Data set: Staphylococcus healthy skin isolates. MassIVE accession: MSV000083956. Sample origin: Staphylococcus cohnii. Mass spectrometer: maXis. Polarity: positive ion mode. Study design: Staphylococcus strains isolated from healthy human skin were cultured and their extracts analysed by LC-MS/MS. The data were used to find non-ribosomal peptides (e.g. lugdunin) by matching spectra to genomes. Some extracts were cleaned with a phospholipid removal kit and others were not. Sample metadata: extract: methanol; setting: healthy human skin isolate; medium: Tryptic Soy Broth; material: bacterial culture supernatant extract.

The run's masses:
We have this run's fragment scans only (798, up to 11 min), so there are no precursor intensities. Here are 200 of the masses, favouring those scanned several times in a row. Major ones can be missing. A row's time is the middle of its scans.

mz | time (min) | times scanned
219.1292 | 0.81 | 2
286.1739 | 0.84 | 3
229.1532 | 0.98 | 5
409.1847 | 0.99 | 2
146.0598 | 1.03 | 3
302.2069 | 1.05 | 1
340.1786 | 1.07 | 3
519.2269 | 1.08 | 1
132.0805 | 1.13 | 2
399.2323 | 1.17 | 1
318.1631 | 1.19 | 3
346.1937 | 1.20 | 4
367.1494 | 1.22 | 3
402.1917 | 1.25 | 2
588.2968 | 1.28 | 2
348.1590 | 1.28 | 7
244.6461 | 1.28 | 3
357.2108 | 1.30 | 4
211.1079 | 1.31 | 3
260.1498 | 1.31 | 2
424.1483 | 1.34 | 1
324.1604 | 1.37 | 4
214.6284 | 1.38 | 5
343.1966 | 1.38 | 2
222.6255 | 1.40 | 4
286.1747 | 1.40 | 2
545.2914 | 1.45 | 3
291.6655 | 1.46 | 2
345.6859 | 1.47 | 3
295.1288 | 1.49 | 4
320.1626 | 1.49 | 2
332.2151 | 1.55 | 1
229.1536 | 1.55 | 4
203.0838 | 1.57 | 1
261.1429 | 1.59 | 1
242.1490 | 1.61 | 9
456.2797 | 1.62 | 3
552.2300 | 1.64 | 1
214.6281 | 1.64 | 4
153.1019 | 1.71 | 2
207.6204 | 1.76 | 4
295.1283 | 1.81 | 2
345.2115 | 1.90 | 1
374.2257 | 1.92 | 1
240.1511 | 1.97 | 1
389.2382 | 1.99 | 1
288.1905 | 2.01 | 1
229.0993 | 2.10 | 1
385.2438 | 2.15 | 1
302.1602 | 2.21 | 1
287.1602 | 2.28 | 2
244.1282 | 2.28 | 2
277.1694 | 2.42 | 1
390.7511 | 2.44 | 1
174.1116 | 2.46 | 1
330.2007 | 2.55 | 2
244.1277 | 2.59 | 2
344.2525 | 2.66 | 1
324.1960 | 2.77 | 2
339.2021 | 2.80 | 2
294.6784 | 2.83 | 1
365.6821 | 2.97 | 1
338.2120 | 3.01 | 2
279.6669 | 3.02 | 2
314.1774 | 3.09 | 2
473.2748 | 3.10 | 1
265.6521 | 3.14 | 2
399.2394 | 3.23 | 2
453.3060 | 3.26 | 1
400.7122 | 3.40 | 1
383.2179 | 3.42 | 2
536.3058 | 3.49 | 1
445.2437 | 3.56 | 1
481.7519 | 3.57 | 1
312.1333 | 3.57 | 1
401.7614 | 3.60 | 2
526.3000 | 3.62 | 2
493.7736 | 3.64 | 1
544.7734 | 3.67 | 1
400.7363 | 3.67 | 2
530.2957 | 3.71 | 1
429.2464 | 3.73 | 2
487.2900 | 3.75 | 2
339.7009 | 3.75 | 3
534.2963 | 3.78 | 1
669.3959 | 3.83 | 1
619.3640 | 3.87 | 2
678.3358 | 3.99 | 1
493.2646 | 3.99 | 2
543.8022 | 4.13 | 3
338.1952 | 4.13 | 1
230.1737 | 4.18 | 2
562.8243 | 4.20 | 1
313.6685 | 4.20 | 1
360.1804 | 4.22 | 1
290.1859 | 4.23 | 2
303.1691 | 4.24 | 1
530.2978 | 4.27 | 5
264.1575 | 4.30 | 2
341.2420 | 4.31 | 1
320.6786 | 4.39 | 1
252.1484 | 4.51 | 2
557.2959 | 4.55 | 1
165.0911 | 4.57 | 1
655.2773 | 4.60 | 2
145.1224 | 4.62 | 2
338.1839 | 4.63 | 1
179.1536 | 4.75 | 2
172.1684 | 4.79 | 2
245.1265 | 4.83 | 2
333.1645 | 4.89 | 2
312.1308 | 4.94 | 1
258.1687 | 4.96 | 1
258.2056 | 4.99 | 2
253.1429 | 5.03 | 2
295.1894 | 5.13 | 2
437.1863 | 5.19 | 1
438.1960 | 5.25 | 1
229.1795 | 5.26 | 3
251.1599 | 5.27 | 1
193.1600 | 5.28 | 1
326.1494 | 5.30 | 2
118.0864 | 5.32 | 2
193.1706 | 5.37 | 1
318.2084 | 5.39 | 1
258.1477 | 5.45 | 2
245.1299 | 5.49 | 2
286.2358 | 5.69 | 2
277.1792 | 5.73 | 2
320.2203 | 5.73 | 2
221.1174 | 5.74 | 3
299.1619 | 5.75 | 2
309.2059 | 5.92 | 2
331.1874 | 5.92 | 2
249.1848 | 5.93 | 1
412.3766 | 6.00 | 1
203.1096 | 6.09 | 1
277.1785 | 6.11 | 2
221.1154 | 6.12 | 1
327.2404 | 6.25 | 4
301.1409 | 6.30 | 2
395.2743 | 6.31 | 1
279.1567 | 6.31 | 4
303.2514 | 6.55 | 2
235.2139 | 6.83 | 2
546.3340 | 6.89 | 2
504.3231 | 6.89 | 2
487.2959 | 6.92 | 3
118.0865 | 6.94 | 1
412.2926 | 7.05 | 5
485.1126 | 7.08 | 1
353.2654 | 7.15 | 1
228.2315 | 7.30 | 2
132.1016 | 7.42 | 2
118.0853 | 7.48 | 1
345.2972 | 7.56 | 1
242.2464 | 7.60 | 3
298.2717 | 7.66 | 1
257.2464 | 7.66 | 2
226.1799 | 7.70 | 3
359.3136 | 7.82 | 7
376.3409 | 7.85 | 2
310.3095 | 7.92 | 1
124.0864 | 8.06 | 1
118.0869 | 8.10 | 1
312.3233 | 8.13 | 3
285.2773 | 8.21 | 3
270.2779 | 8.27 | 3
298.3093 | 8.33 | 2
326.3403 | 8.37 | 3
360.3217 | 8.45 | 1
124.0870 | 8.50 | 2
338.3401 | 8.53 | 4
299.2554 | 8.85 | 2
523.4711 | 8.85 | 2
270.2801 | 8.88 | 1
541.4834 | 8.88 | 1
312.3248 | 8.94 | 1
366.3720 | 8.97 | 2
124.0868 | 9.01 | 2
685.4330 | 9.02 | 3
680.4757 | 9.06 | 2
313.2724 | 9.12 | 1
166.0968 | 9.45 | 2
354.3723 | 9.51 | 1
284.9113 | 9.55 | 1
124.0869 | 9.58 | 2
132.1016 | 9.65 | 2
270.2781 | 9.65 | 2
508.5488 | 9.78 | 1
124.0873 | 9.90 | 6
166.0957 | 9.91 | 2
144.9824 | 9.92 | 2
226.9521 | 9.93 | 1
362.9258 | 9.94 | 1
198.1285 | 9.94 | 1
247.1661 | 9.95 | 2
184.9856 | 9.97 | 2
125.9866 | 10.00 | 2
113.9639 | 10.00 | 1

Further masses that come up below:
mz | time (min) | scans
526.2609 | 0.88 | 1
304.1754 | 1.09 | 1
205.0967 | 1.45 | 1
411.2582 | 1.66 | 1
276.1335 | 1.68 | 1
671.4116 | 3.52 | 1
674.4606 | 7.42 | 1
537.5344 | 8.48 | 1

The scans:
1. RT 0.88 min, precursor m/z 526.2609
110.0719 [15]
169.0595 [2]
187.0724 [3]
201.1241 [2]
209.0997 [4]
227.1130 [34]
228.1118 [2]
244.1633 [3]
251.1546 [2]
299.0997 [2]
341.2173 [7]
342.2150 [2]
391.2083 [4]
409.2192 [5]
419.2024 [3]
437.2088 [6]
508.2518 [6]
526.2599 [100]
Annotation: [M+H]+ of C22H35N7O8; a weak lead is CC(C)CC(NC(=O)CNC(=O)C(N)CCC(=O)O)C(=O)NC(Cc1cnc[nH]1)C(=O)NC(C)C(=O)O or something close to it. This scan alone may not settle the call. Estimated probability 0.51.
Candidates for C22H35N7O8 [M+H]+, with the chance of each:
- CC(C)CC(NC(=O)CNC(=O)C(N)CCC(=O)O)C(=O)NC(Cc1cnc[nH]1)C(=O)NC(C)C(=O)O 22%
- CCC(C)C(NC(=O)CNC(=O)C(N)CCC(=O)O)C(=O)NC(Cc1cnc[nH]1)C(=O)NC(C)C(=O)O (in silico) 3%
- something else 75%
Peak assignments:
- m/z 110.0719 C5H8N3+
- m/z 169.0595 C7H9N2O3+
- m/z 201.1241 C9H17N2O3+
- m/z 228.1118 C13H14N3O+
- m/z 244.1633 C11H22N3O3+
- m/z 251.1546 C17H19N2+
- m/z 299.0997 C11H15N4O6+
- m/z 409.2192 C18H29N6O5+
- m/z 419.2024 C19H27N6O5+
- m/z 437.2088 C19H29N6O6+ loss of C3H7NO2
- m/z 508.2518 C22H34N7O7+ loss of H2O
- m/z 526.2599 precursor

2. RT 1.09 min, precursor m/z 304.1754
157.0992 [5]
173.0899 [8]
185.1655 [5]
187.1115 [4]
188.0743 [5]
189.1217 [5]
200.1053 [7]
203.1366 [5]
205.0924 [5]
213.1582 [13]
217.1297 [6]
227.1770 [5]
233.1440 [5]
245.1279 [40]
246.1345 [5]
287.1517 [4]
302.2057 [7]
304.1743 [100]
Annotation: [M+H]+ of C15H21N5O2; a weak lead is N=C(N)NCCCC1NC(=O)C(Cc2ccccc2)NC1=O or something close to it. This scan alone may not settle the call. Estimated probability 0.63.
Peak assignments:
- m/z 157.0992 C12H13+
- m/z 245.1279 C14H17N2O2+ loss of CH5N3
- m/z 246.1345 C12H16N5O+ loss of C3H6O
- m/z 287.1517 C15H19N4O2+ loss of NH3

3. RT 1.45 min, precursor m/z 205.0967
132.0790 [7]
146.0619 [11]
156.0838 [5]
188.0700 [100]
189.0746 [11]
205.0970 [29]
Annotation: [M+H]+ of Tryptophan (C11H12N2O2); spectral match. NC(Cc1c[nH]c2ccccc12)C(=O)O Could also be O=C(O)CNCc1c[nH]c2ccccc12.
Peak assignments:
- m/z 132.0790 C9H10N+ loss of C2H3NO2
- m/z 188.0700 C11H10NO2+ loss of NH3
- m/z 205.0970 precursor

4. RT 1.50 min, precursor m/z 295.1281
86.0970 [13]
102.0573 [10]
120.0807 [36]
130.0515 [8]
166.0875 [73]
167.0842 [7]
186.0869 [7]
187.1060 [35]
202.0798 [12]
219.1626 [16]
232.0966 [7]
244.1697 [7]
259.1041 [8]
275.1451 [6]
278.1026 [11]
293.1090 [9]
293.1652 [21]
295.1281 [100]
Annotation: Tentatively Glutamylphenylalanine, NC(CCC(=O)NC(Cc1ccccc1)C(=O)O)C(=O)O (C14H18N2O5, [M+H]+). Estimated probability 0.61.
Candidates for C14H18N2O5 [M+H]+, with the chance of each:
- Glutamylphenylalanine, NC(CCC(=O)NC(Cc1ccccc1)C(=O)O)C(=O)O 61%
- 4-amino-4-[(1-carboxy-2-phenylethyl)carbamoyl]butanoic acid, NC(CCC(=O)O)C(=O)NC(Cc1ccccc1)C(=O)O 4%
- something else 35%
Peak assignments:
- m/z 86.0970 C5H12N+
- m/z 120.0807 C8H10N+
- m/z 166.0875 C9H12NO2+
- m/z 167.0842 C13H11+
- m/z 187.1060 C8H15N2O3+
- m/z 232.0966 C13H14NO3+ loss of CH5NO2
- m/z 278.1026 C14H16NO5+ loss of NH3
- m/z 295.1281 precursor

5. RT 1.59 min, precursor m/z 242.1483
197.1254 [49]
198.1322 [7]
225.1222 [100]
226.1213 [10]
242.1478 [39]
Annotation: Likely formula C11H19N3O3 ([M+H]+, ion C11H20N3O3+). This scan alone may not settle the call. Estimated probability 0.74.
Peak assignments:
- m/z 225.1222 C11H17N2O3+ loss of NH3
- m/z 242.1478 precursor

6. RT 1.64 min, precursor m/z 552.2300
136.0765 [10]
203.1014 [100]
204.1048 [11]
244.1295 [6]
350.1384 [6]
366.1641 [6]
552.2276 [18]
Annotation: [M+H]+ of C24H33N5O10; a weak lead is CC(NC(=O)C(N)CC(=O)O)C(=O)NC(Cc1ccc(O)cc1)C(=O)N1CCCC1C(=O)NC(CO)C(=O)O or something close to it. Estimated probability 0.52.
Peak assignments:
- m/z 136.0765 C8H10NO+
- m/z 203.1014 C8H15N2O4+
- m/z 244.1295 C10H18N3O4+
- m/z 350.1384 C21H20NO4+
- m/z 552.2276 precursor

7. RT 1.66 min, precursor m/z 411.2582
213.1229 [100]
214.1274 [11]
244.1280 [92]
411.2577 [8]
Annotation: Likely CC(C)C(N)C(=O)NC(C(=O)N1CCCC1C(=O)N1CCCC1C(=O)O)C(C)C or a close isomer (C20H34N4O5, [M+H]+). Estimated probability 0.74.
Peak assignments:
- m/z 213.1229 C10H17N2O3+
- m/z 244.1280 C10H18N3O4+
- m/z 411.2577 precursor

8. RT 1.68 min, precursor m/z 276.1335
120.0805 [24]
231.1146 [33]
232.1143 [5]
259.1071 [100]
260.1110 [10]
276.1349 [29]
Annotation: [M+H]+ of C14H17N3O3; a weak lead is Cyclo(S-Phe-S-Gln), NC(=O)CCC1NC(=O)C(Cc2ccccc2)NC1=O or something close to it. Estimated probability 0.63.
Peak assignments:
- m/z 120.0805 C8H10N+
- m/z 231.1146 C13H15N2O2+ loss of CH3NO
- m/z 259.1071 C14H15N2O3+ loss of NH3
- m/z 276.1349 precursor

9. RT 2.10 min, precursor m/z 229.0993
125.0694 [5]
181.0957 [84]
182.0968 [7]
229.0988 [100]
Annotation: [M+H]+ of C10H16N2O2S; a weak lead is cyclo(methionylpropyl), CSCCC1NC(=O)C2CCCN2C1=O or something close to it. Estimated probability 0.61.
Peak assignments:
- m/z 125.0694 C6H9N2O+
- m/z 181.0957 C9H13N2O2+ loss of CH4S
- m/z 229.0988 precursor

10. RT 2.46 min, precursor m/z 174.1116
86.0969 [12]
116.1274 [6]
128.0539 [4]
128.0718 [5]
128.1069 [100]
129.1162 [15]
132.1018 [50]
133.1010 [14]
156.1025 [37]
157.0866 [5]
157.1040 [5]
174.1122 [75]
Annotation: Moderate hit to N-acetyl-l-leucine, N(C(C)=O)C(CC(C)C)C(=O)O; C8H15NO3 as [M+H]+. The formula is firmer than the structure.
Peak assignments:
- m/z 86.0969 C5H12N+ loss of C3H4O3
- m/z 128.1069 C7H14NO+ loss of CH2O2
- m/z 132.1018 C6H14NO2+ loss of C2H2O
- m/z 156.1025 C8H14NO2+ loss of H2O
- m/z 174.1122 precursor

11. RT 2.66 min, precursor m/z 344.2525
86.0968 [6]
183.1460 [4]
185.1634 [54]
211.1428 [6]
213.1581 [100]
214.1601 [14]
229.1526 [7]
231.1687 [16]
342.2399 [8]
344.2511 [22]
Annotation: [M+H]+ of C17H33N3O4; a weak lead is Ile-Val-Leu, CCC(C)C(N)C(=O)NC(C(=O)NC(CC(C)C)C(=O)O)C(C)C or something close to it. Estimated probability 0.51. Class: Polypeptides.
Peak assignments:
- m/z 86.0968 C5H12N+
- m/z 185.1634 C10H21N2O+
- m/z 211.1428 C11H19N2O2+
- m/z 213.1581 C11H21N2O2+
- m/z 229.1526 C11H21N2O3+
- m/z 231.1687 C11H23N2O3+
- m/z 344.2511 precursor

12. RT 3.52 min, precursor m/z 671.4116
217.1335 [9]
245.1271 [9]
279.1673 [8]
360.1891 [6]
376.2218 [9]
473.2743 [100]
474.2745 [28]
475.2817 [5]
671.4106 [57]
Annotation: [M+H]+ of C35H54N6O7; a weak lead is CC(C)CC(NC(=O)C(Cc1ccccc1)NC(=O)C1CCCN1C(=O)C1CCCN1C(=O)C(NC(=O)C(N)C(C)C)C(C)C)C(=O)O or something close to it. Estimated probability 0.58.
Peak assignments:
- m/z 217.1335 C13H17N2O+
- m/z 245.1271 C14H17N2O2+
- m/z 474.2745 C24H36N5O5+
- m/z 671.4106 precursor

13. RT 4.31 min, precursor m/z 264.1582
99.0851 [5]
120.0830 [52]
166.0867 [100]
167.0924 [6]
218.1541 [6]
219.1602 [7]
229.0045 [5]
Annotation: [M+H]+ of C15H21NO3; a weak lead is Phe-C6:0, CCCCCC(=O)NC(Cc1ccccc1)C(=O)O or something close to it. This scan alone may not settle the call. Estimated probability 0.59.
Candidates for C15H21NO3 [M+H]+, with the chance of each:
- Phe-C6:0, CCCCCC(=O)NC(Cc1ccccc1)C(=O)O 37%
- 2-(4-methylpentanoylamino)-3-phenylpropanoic acid, CC(C)CCC(=O)NC(Cc1ccccc1)C(=O)O 12%
- something else 51%
Peak assignments:
- m/z 166.0867 C9H12NO2+ loss of C6H10O
- m/z 218.1541 C14H20NO+ loss of CH2O2

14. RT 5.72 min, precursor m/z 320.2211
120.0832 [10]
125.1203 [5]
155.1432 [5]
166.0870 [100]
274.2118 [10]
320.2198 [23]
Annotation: Level 3: C19H29NO3 | [M+H]+ | Phe-C10:0 or isomer | CCCCCCCCCC(=O)NC(Cc1ccccc1)C(=O)O.
Peak assignments:
- m/z 155.1432 C10H19O+
- m/z 166.0870 C9H12NO2+
- m/z 320.2198 precursor

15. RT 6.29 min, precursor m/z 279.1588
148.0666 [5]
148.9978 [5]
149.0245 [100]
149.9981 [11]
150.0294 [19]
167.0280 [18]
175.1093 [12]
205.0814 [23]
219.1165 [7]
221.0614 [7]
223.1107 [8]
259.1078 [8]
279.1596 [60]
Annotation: [M+H]+ of C16H22O4; a weak lead is Dibutyl phthalate, CCCCOC(=O)c1ccccc1C(=O)OCCCC or something close to it. This scan alone may not settle the call. Estimated probability 0.65.
Candidates for C16H22O4 [M+H]+, with the chance of each:
- Dibutyl phthalate, CCCCOC(=O)c1ccccc1C(=O)OCCCC 47%
- Butyl isobutyl phthalate, CCCCOC(=O)c1ccccc1C(=O)OCC(C)C 6%
- something else 47%
Peak assignments:
- m/z 149.0245 C8H5O3+
- m/z 279.1596 precursor

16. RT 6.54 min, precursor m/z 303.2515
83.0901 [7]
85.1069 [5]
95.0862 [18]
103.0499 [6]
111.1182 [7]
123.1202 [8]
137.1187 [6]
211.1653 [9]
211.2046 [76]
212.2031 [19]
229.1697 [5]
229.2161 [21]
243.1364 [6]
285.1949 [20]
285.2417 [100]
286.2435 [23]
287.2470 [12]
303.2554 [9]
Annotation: Probably MG 14:0, C17H34O4, as [M+H]+. This scan alone may not settle the call. Estimated probability 0.82.
Peak assignments:
- m/z 95.0862 C7H11+
- m/z 111.1182 C8H15+
- m/z 211.2046 C14H27O+ loss of C3H8O3
- m/z 229.2161 C14H29O2+ loss of C3H6O2
- m/z 285.2417 C17H33O3+ loss of H2O
- m/z 303.2554 precursor

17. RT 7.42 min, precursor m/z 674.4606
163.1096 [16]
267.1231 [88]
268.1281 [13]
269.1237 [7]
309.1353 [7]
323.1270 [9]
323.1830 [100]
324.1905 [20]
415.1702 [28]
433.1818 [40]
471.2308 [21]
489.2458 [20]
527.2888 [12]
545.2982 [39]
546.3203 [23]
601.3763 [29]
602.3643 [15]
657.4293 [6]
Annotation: Tentatively CC(C)(C)c1cc(CCC(=O)OCC(CO)(CO)COC(=O)CCc2cc(C(C)(C)C)c(O)c(C(C)(C)C)c2)cc(C(C)(C)C)c1O (C39H60O8, [M+NH4]+). Estimated probability 0.68. Class: Benzene and substituted derivatives. This scan alone may not settle the call.
Candidates for C39H60O8 [M+NH4]+, with the chance of each:
- CC(C)(C)c1cc(CCC(=O)OCC(CO)(CO)COC(=O)CCc2cc(C(C)(C)C)c(O)c(C(C)(C)C)c2)cc(C(C)(C)C)c1O 68%
- something else 32%
Peak assignments:
- m/z 163.1096 C11H15O+
- m/z 267.1231 C14H19O5+
- m/z 269.1237 C10H21O8+
- m/z 323.1270 C20H19O4+
- m/z 323.1830 C18H27O5+
- m/z 433.1818 C23H29O8+
- m/z 489.2458 C27H37O8+
- m/z 601.3763 C35H53O8+ loss of C4H11N
- m/z 602.3643 C34H52NO8+ loss of C5H12
- m/z 657.4293 C39H61O8+ loss of NH3

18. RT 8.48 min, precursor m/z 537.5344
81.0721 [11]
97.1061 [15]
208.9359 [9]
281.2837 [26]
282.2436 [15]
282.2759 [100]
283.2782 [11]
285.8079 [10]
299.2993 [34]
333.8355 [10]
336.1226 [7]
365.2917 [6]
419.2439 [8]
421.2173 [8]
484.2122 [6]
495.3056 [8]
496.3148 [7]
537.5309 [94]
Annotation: [M+H]+ of C34H68N2O2; a weak lead is N-[2-(hexadecanoylamino)ethyl]hexadecanamide, CCCCCCCCCCCCCCCC(=O)NCCNC(=O)CCCCCCCCCCCCCCC or something close to it. This scan alone may not settle the call. Estimated probability 0.70.
Peak assignments:
- m/z 281.2837 C19H37O+
- m/z 282.2436 C17H32NO2+
- m/z 282.2759 C18H36NO+
- m/z 537.5309 precursor

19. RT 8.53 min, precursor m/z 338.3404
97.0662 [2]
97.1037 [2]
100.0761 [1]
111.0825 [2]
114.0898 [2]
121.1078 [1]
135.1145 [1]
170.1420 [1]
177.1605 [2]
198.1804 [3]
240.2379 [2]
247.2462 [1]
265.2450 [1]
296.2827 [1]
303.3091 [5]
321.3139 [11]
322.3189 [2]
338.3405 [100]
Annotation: Probably FA 22:1 amide, C22H43NO, as [M+H]+.

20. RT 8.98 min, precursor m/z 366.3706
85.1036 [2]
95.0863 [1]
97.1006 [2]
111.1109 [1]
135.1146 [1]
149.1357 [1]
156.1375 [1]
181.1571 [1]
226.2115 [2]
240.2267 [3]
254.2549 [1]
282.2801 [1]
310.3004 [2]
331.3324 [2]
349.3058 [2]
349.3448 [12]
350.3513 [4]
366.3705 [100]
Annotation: A weak lead: FA 24:1 amide, C24H47NO, [M+H]+. Estimated probability 0.58.
Peak assignments:
- m/z 95.0863 C7H11+
- m/z 97.1006 C7H13+
- m/z 156.1375 C9H18NO+
- m/z 181.1571 C12H21O+
- m/z 282.2801 C18H36NO+ loss of C6H12
- m/z 331.3324 C24H43+ loss of H2O + NH3
- m/z 349.3448 C24H45O+ loss of NH3
- m/z 366.3705 precursor

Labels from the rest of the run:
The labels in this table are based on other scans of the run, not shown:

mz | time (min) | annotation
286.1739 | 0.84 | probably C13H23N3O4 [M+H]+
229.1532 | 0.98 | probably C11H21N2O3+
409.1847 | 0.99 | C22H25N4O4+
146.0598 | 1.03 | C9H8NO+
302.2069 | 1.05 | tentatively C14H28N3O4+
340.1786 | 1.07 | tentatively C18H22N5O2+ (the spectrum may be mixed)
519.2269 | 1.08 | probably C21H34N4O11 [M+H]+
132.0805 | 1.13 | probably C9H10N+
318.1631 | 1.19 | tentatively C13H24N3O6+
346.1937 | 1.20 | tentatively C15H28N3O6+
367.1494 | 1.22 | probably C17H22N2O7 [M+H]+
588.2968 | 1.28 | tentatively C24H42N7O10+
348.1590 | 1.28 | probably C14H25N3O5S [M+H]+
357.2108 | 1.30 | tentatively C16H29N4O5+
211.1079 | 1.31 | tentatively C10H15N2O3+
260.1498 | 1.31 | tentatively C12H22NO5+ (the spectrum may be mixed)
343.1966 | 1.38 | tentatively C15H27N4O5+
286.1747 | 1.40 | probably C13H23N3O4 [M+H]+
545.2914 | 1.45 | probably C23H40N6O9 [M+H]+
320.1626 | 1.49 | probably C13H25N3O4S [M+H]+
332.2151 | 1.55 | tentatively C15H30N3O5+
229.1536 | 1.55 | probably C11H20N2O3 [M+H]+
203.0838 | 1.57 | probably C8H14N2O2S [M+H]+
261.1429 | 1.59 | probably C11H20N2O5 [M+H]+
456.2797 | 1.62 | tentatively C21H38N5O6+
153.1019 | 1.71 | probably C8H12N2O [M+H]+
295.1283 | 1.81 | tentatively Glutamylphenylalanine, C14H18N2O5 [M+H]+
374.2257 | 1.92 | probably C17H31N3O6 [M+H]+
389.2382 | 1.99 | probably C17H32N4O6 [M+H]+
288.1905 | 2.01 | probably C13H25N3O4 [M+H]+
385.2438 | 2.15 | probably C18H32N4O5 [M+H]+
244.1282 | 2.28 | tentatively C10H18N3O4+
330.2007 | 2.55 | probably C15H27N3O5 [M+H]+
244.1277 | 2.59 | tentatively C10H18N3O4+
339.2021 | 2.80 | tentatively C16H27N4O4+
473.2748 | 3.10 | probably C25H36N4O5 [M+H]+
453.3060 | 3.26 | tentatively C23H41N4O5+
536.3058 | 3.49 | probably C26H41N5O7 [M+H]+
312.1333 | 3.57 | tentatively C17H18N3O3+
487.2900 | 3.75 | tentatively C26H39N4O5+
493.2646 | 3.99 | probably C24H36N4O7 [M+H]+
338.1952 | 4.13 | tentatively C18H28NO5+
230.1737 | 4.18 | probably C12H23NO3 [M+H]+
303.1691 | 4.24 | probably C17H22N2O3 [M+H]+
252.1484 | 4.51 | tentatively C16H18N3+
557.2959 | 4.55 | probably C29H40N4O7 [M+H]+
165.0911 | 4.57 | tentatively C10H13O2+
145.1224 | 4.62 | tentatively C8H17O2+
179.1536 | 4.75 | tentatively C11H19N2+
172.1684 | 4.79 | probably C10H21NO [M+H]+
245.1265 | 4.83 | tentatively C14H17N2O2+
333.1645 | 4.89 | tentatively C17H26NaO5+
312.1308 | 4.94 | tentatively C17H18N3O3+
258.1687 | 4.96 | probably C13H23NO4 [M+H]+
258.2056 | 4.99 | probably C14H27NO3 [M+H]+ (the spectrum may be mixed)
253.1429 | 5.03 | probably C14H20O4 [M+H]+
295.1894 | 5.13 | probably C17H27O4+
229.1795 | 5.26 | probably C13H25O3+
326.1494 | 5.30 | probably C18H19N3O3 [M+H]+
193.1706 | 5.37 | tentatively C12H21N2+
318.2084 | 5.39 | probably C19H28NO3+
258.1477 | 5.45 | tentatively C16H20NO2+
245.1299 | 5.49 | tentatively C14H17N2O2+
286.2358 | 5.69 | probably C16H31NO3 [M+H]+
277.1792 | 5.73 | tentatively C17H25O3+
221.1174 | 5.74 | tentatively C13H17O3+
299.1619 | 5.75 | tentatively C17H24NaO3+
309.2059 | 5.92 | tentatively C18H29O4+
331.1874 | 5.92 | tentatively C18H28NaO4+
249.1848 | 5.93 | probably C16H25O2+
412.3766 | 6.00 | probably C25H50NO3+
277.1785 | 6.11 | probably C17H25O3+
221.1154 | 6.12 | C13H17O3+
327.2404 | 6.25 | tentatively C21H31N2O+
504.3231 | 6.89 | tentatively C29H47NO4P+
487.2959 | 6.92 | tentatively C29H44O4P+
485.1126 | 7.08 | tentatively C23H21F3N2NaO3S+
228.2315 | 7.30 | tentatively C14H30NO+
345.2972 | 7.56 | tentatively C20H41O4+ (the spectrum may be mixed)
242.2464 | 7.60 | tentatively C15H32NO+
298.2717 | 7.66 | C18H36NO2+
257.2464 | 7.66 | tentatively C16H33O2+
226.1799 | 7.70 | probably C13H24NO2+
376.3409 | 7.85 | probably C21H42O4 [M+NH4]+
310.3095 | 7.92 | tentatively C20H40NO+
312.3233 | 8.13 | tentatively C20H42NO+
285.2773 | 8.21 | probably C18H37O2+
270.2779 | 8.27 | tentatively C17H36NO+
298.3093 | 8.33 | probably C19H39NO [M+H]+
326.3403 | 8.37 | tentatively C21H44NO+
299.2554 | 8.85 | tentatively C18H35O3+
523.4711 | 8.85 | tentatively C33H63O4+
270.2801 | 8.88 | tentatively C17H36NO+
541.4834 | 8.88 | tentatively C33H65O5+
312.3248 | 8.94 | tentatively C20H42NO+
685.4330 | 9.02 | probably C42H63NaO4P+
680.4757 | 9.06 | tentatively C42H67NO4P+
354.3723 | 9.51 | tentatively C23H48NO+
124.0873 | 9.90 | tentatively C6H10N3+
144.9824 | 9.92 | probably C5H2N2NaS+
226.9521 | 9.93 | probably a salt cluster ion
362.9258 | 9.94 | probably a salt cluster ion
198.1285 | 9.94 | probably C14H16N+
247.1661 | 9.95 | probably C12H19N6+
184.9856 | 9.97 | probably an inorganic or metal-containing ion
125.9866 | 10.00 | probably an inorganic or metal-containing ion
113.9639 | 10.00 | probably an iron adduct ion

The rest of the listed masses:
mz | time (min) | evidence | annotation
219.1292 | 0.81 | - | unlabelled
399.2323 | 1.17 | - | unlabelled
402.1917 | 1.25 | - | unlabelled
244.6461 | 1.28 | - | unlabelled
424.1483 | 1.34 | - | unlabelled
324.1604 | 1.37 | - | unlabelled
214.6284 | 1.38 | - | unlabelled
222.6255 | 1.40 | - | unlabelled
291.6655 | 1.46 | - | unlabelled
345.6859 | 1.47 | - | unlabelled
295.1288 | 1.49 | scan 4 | tentatively Glutamylphenylalanine, C14H18N2O5 [M+H]+
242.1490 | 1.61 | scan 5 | probably C11H19N3O3 [M+H]+
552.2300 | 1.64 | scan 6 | tentatively CC(NC(=O)C(N)CC(=O)O)C(=O)NC(Cc1ccc(O)cc1)C(=O)N1CCCC1C(=O)NC(CO)C(=O)O or an isomer, C24H33N5O10 [M+H]+
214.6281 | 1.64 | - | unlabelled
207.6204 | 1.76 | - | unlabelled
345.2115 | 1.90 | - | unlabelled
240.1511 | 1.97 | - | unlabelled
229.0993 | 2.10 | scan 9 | tentatively cyclo(methionylpropyl) or an isomer, C10H16N2O2S [M+H]+
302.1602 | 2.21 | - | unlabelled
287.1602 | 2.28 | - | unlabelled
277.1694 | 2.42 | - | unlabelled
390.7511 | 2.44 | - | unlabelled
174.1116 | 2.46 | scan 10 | tentatively N-acetyl-l-leucine or an isomer, C8H15NO3 [M+H]+
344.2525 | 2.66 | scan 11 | tentatively Ile-Val-Leu or an isomer, C17H33N3O4 [M+H]+
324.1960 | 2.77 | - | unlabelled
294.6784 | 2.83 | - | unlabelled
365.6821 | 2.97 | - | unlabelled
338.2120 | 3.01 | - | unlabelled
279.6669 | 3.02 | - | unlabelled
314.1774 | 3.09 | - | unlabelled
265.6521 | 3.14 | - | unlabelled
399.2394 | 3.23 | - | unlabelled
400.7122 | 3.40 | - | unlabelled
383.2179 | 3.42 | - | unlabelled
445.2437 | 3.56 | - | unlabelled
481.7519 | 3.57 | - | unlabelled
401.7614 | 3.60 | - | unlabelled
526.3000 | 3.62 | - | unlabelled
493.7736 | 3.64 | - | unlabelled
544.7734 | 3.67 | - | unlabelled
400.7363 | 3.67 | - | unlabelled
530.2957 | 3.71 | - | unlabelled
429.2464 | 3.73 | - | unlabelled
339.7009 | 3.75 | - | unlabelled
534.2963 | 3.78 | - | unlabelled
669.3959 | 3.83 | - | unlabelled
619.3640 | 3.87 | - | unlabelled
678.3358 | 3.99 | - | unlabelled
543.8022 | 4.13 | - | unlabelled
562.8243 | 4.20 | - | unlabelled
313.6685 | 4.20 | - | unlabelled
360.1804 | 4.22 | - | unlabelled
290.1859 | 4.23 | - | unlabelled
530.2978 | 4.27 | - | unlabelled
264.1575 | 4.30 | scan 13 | tentatively Phe-C6:0 or an isomer, C15H21NO3 [M+H]+
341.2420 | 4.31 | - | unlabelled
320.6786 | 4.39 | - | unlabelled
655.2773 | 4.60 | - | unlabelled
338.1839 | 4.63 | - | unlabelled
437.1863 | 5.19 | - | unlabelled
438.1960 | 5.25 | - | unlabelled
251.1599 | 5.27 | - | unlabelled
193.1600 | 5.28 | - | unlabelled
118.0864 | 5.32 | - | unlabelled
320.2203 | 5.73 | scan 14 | tentatively Phe-C10:0 or an isomer, C19H29NO3 [M+H]+
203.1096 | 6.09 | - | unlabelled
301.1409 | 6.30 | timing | probably [M+Na]+ of the molecule that gives 279.1567 (tentatively Dibutyl phthalate or an isomer), usually a lab contaminant
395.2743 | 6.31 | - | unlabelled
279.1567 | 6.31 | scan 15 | tentatively Dibutyl phthalate or an isomer, C16H22O4 [M+H]+, usually a lab contaminant
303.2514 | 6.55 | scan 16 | likely MG 14:0, C17H34O4 [M+H]+
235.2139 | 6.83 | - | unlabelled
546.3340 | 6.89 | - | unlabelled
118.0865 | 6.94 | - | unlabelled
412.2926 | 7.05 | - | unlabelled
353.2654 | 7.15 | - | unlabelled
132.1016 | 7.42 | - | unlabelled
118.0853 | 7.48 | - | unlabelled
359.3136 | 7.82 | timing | probably [M+H]+ of the molecule that gives 376.3409 (C21H42O4)
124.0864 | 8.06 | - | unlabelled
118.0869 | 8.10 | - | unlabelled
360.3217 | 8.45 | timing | probably [M+Na]+ of the molecule that gives 338.3401 (likely FA 22:1 amide), usually a lab contaminant
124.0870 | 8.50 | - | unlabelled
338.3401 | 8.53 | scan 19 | likely FA 22:1 amide, C22H43NO [M+H]+, usually a lab contaminant
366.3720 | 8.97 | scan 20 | tentatively FA 24:1 amide, C24H47NO [M+H]+, usually a lab contaminant
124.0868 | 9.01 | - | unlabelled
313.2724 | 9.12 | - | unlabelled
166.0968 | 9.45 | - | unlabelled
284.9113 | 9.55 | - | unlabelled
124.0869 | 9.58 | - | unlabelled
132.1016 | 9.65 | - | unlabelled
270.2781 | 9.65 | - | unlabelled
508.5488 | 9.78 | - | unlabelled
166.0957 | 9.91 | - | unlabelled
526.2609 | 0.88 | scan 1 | tentatively CC(C)CC(NC(=O)CNC(=O)C(N)CCC(=O)O)C(=O)NC(Cc1cnc[nH]1)C(=O)NC(C)C(=O)O or an isomer, C22H35N7O8 [M+H]+
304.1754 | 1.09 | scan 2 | tentatively N=C(N)NCCCC1NC(=O)C(Cc2ccccc2)NC1=O or an isomer, C15H21N5O2 [M+H]+
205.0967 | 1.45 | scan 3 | putatively Tryptophan or an isomer, C11H12N2O2 [M+H]+
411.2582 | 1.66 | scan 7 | likely CC(C)C(N)C(=O)NC(C(=O)N1CCCC1C(=O)N1CCCC1C(=O)O)C(C)C or an isomer, C20H34N4O5 [M+H]+
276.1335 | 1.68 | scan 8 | tentatively Cyclo(S-Phe-S-Gln) or an isomer, C14H17N3O3 [M+H]+
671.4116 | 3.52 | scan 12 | tentatively CC(C)CC(NC(=O)C(Cc1ccccc1)NC(=O)C1CCCN1C(=O)C1CCCN1C(=O)C(NC(=O)C(N)C(C)C)C(C)C)C(=O)O or an isomer, C35H54N6O7 [M+H]+
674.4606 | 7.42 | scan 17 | tentatively CC(C)(C)c1cc(CCC(=O)OCC(CO)(CO)COC(=O)CCc2cc(C(C)(C)C)c(O)c(C(C)(C)C)c2)cc(C(C)(C)C)c1O, C39H60O8 [M+NH4]+, usually a lab contaminant
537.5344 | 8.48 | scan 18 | tentatively N-[2-(hexadecanoylamino)ethyl]hexadecanamide or an isomer, C34H68N2O2 [M+H]+, usually a lab contaminant

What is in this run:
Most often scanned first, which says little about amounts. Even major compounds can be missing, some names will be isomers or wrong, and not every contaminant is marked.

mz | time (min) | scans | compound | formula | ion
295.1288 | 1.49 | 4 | tentatively Glutamylphenylalanine | C14H18N2O5 | [M+H]+
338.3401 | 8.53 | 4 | likely FA 22:1 amide, usually a lab contaminant | C22H43NO | [M+H]+
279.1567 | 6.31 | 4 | tentatively Dibutyl phthalate or an isomer, usually a lab contaminant | C16H22O4 | [M+H]+
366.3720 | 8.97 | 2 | tentatively FA 24:1 amide, usually a lab contaminant | C24H47NO | [M+H]+
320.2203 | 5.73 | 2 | tentatively Phe-C10:0 or an isomer | C19H29NO3 | [M+H]+
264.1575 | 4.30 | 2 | tentatively Phe-C6:0 or an isomer | C15H21NO3 | [M+H]+
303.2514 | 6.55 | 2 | likely MG 14:0 | C17H34O4 | [M+H]+
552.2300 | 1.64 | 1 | tentatively CC(NC(=O)C(N)CC(=O)O)C(=O)NC(Cc1ccc(O)cc1)C(=O)N1CCCC1C(=O)NC(CO)C(=O)O or an isomer | C24H33N5O10 | [M+H]+
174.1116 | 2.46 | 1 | tentatively N-acetyl-l-leucine or an isomer | C8H15NO3 | [M+H]+
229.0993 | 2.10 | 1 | tentatively cyclo(methionylpropyl) or an isomer | C10H16N2O2S | [M+H]+
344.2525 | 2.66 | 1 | tentatively Ile-Val-Leu or an isomer | C17H33N3O4 | [M+H]+
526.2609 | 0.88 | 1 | tentatively CC(C)CC(NC(=O)CNC(=O)C(N)CCC(=O)O)C(=O)NC(Cc1cnc[nH]1)C(=O)NC(C)C(=O)O or an isomer | C22H35N7O8 | [M+H]+
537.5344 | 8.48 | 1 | tentatively N-[2-(hexadecanoylamino)ethyl]hexadecanamide or an isomer, usually a lab contaminant | C34H68N2O2 | [M+H]+
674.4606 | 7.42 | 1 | tentatively CC(C)(C)c1cc(CCC(=O)OCC(CO)(CO)COC(=O)CCc2cc(C(C)(C)C)c(O)c(C(C)(C)C)c2)cc(C(C)(C)C)c1O, usually a lab contaminant | C39H60O8 | [M+NH4]+
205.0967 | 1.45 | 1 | putatively Tryptophan or an isomer | C11H12N2O2 | [M+H]+
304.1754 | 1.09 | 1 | tentatively N=C(N)NCCCC1NC(=O)C(Cc2ccccc2)NC1=O or an isomer | C15H21N5O2 | [M+H]+
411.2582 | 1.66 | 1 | likely CC(C)C(N)C(=O)NC(C(=O)N1CCCC1C(=O)N1CCCC1C(=O)O)C(C)C or an isomer | C20H34N4O5 | [M+H]+
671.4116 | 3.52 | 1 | tentatively CC(C)CC(NC(=O)C(Cc1ccccc1)NC(=O)C1CCCN1C(=O)C1CCCN1C(=O)C(NC(=O)C(N)C(C)C)C(C)C)C(=O)O or an isomer | C35H54N6O7 | [M+H]+
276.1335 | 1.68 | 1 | tentatively Cyclo(S-Phe-S-Gln) or an isomer | C14H17N3O3 | [M+H]+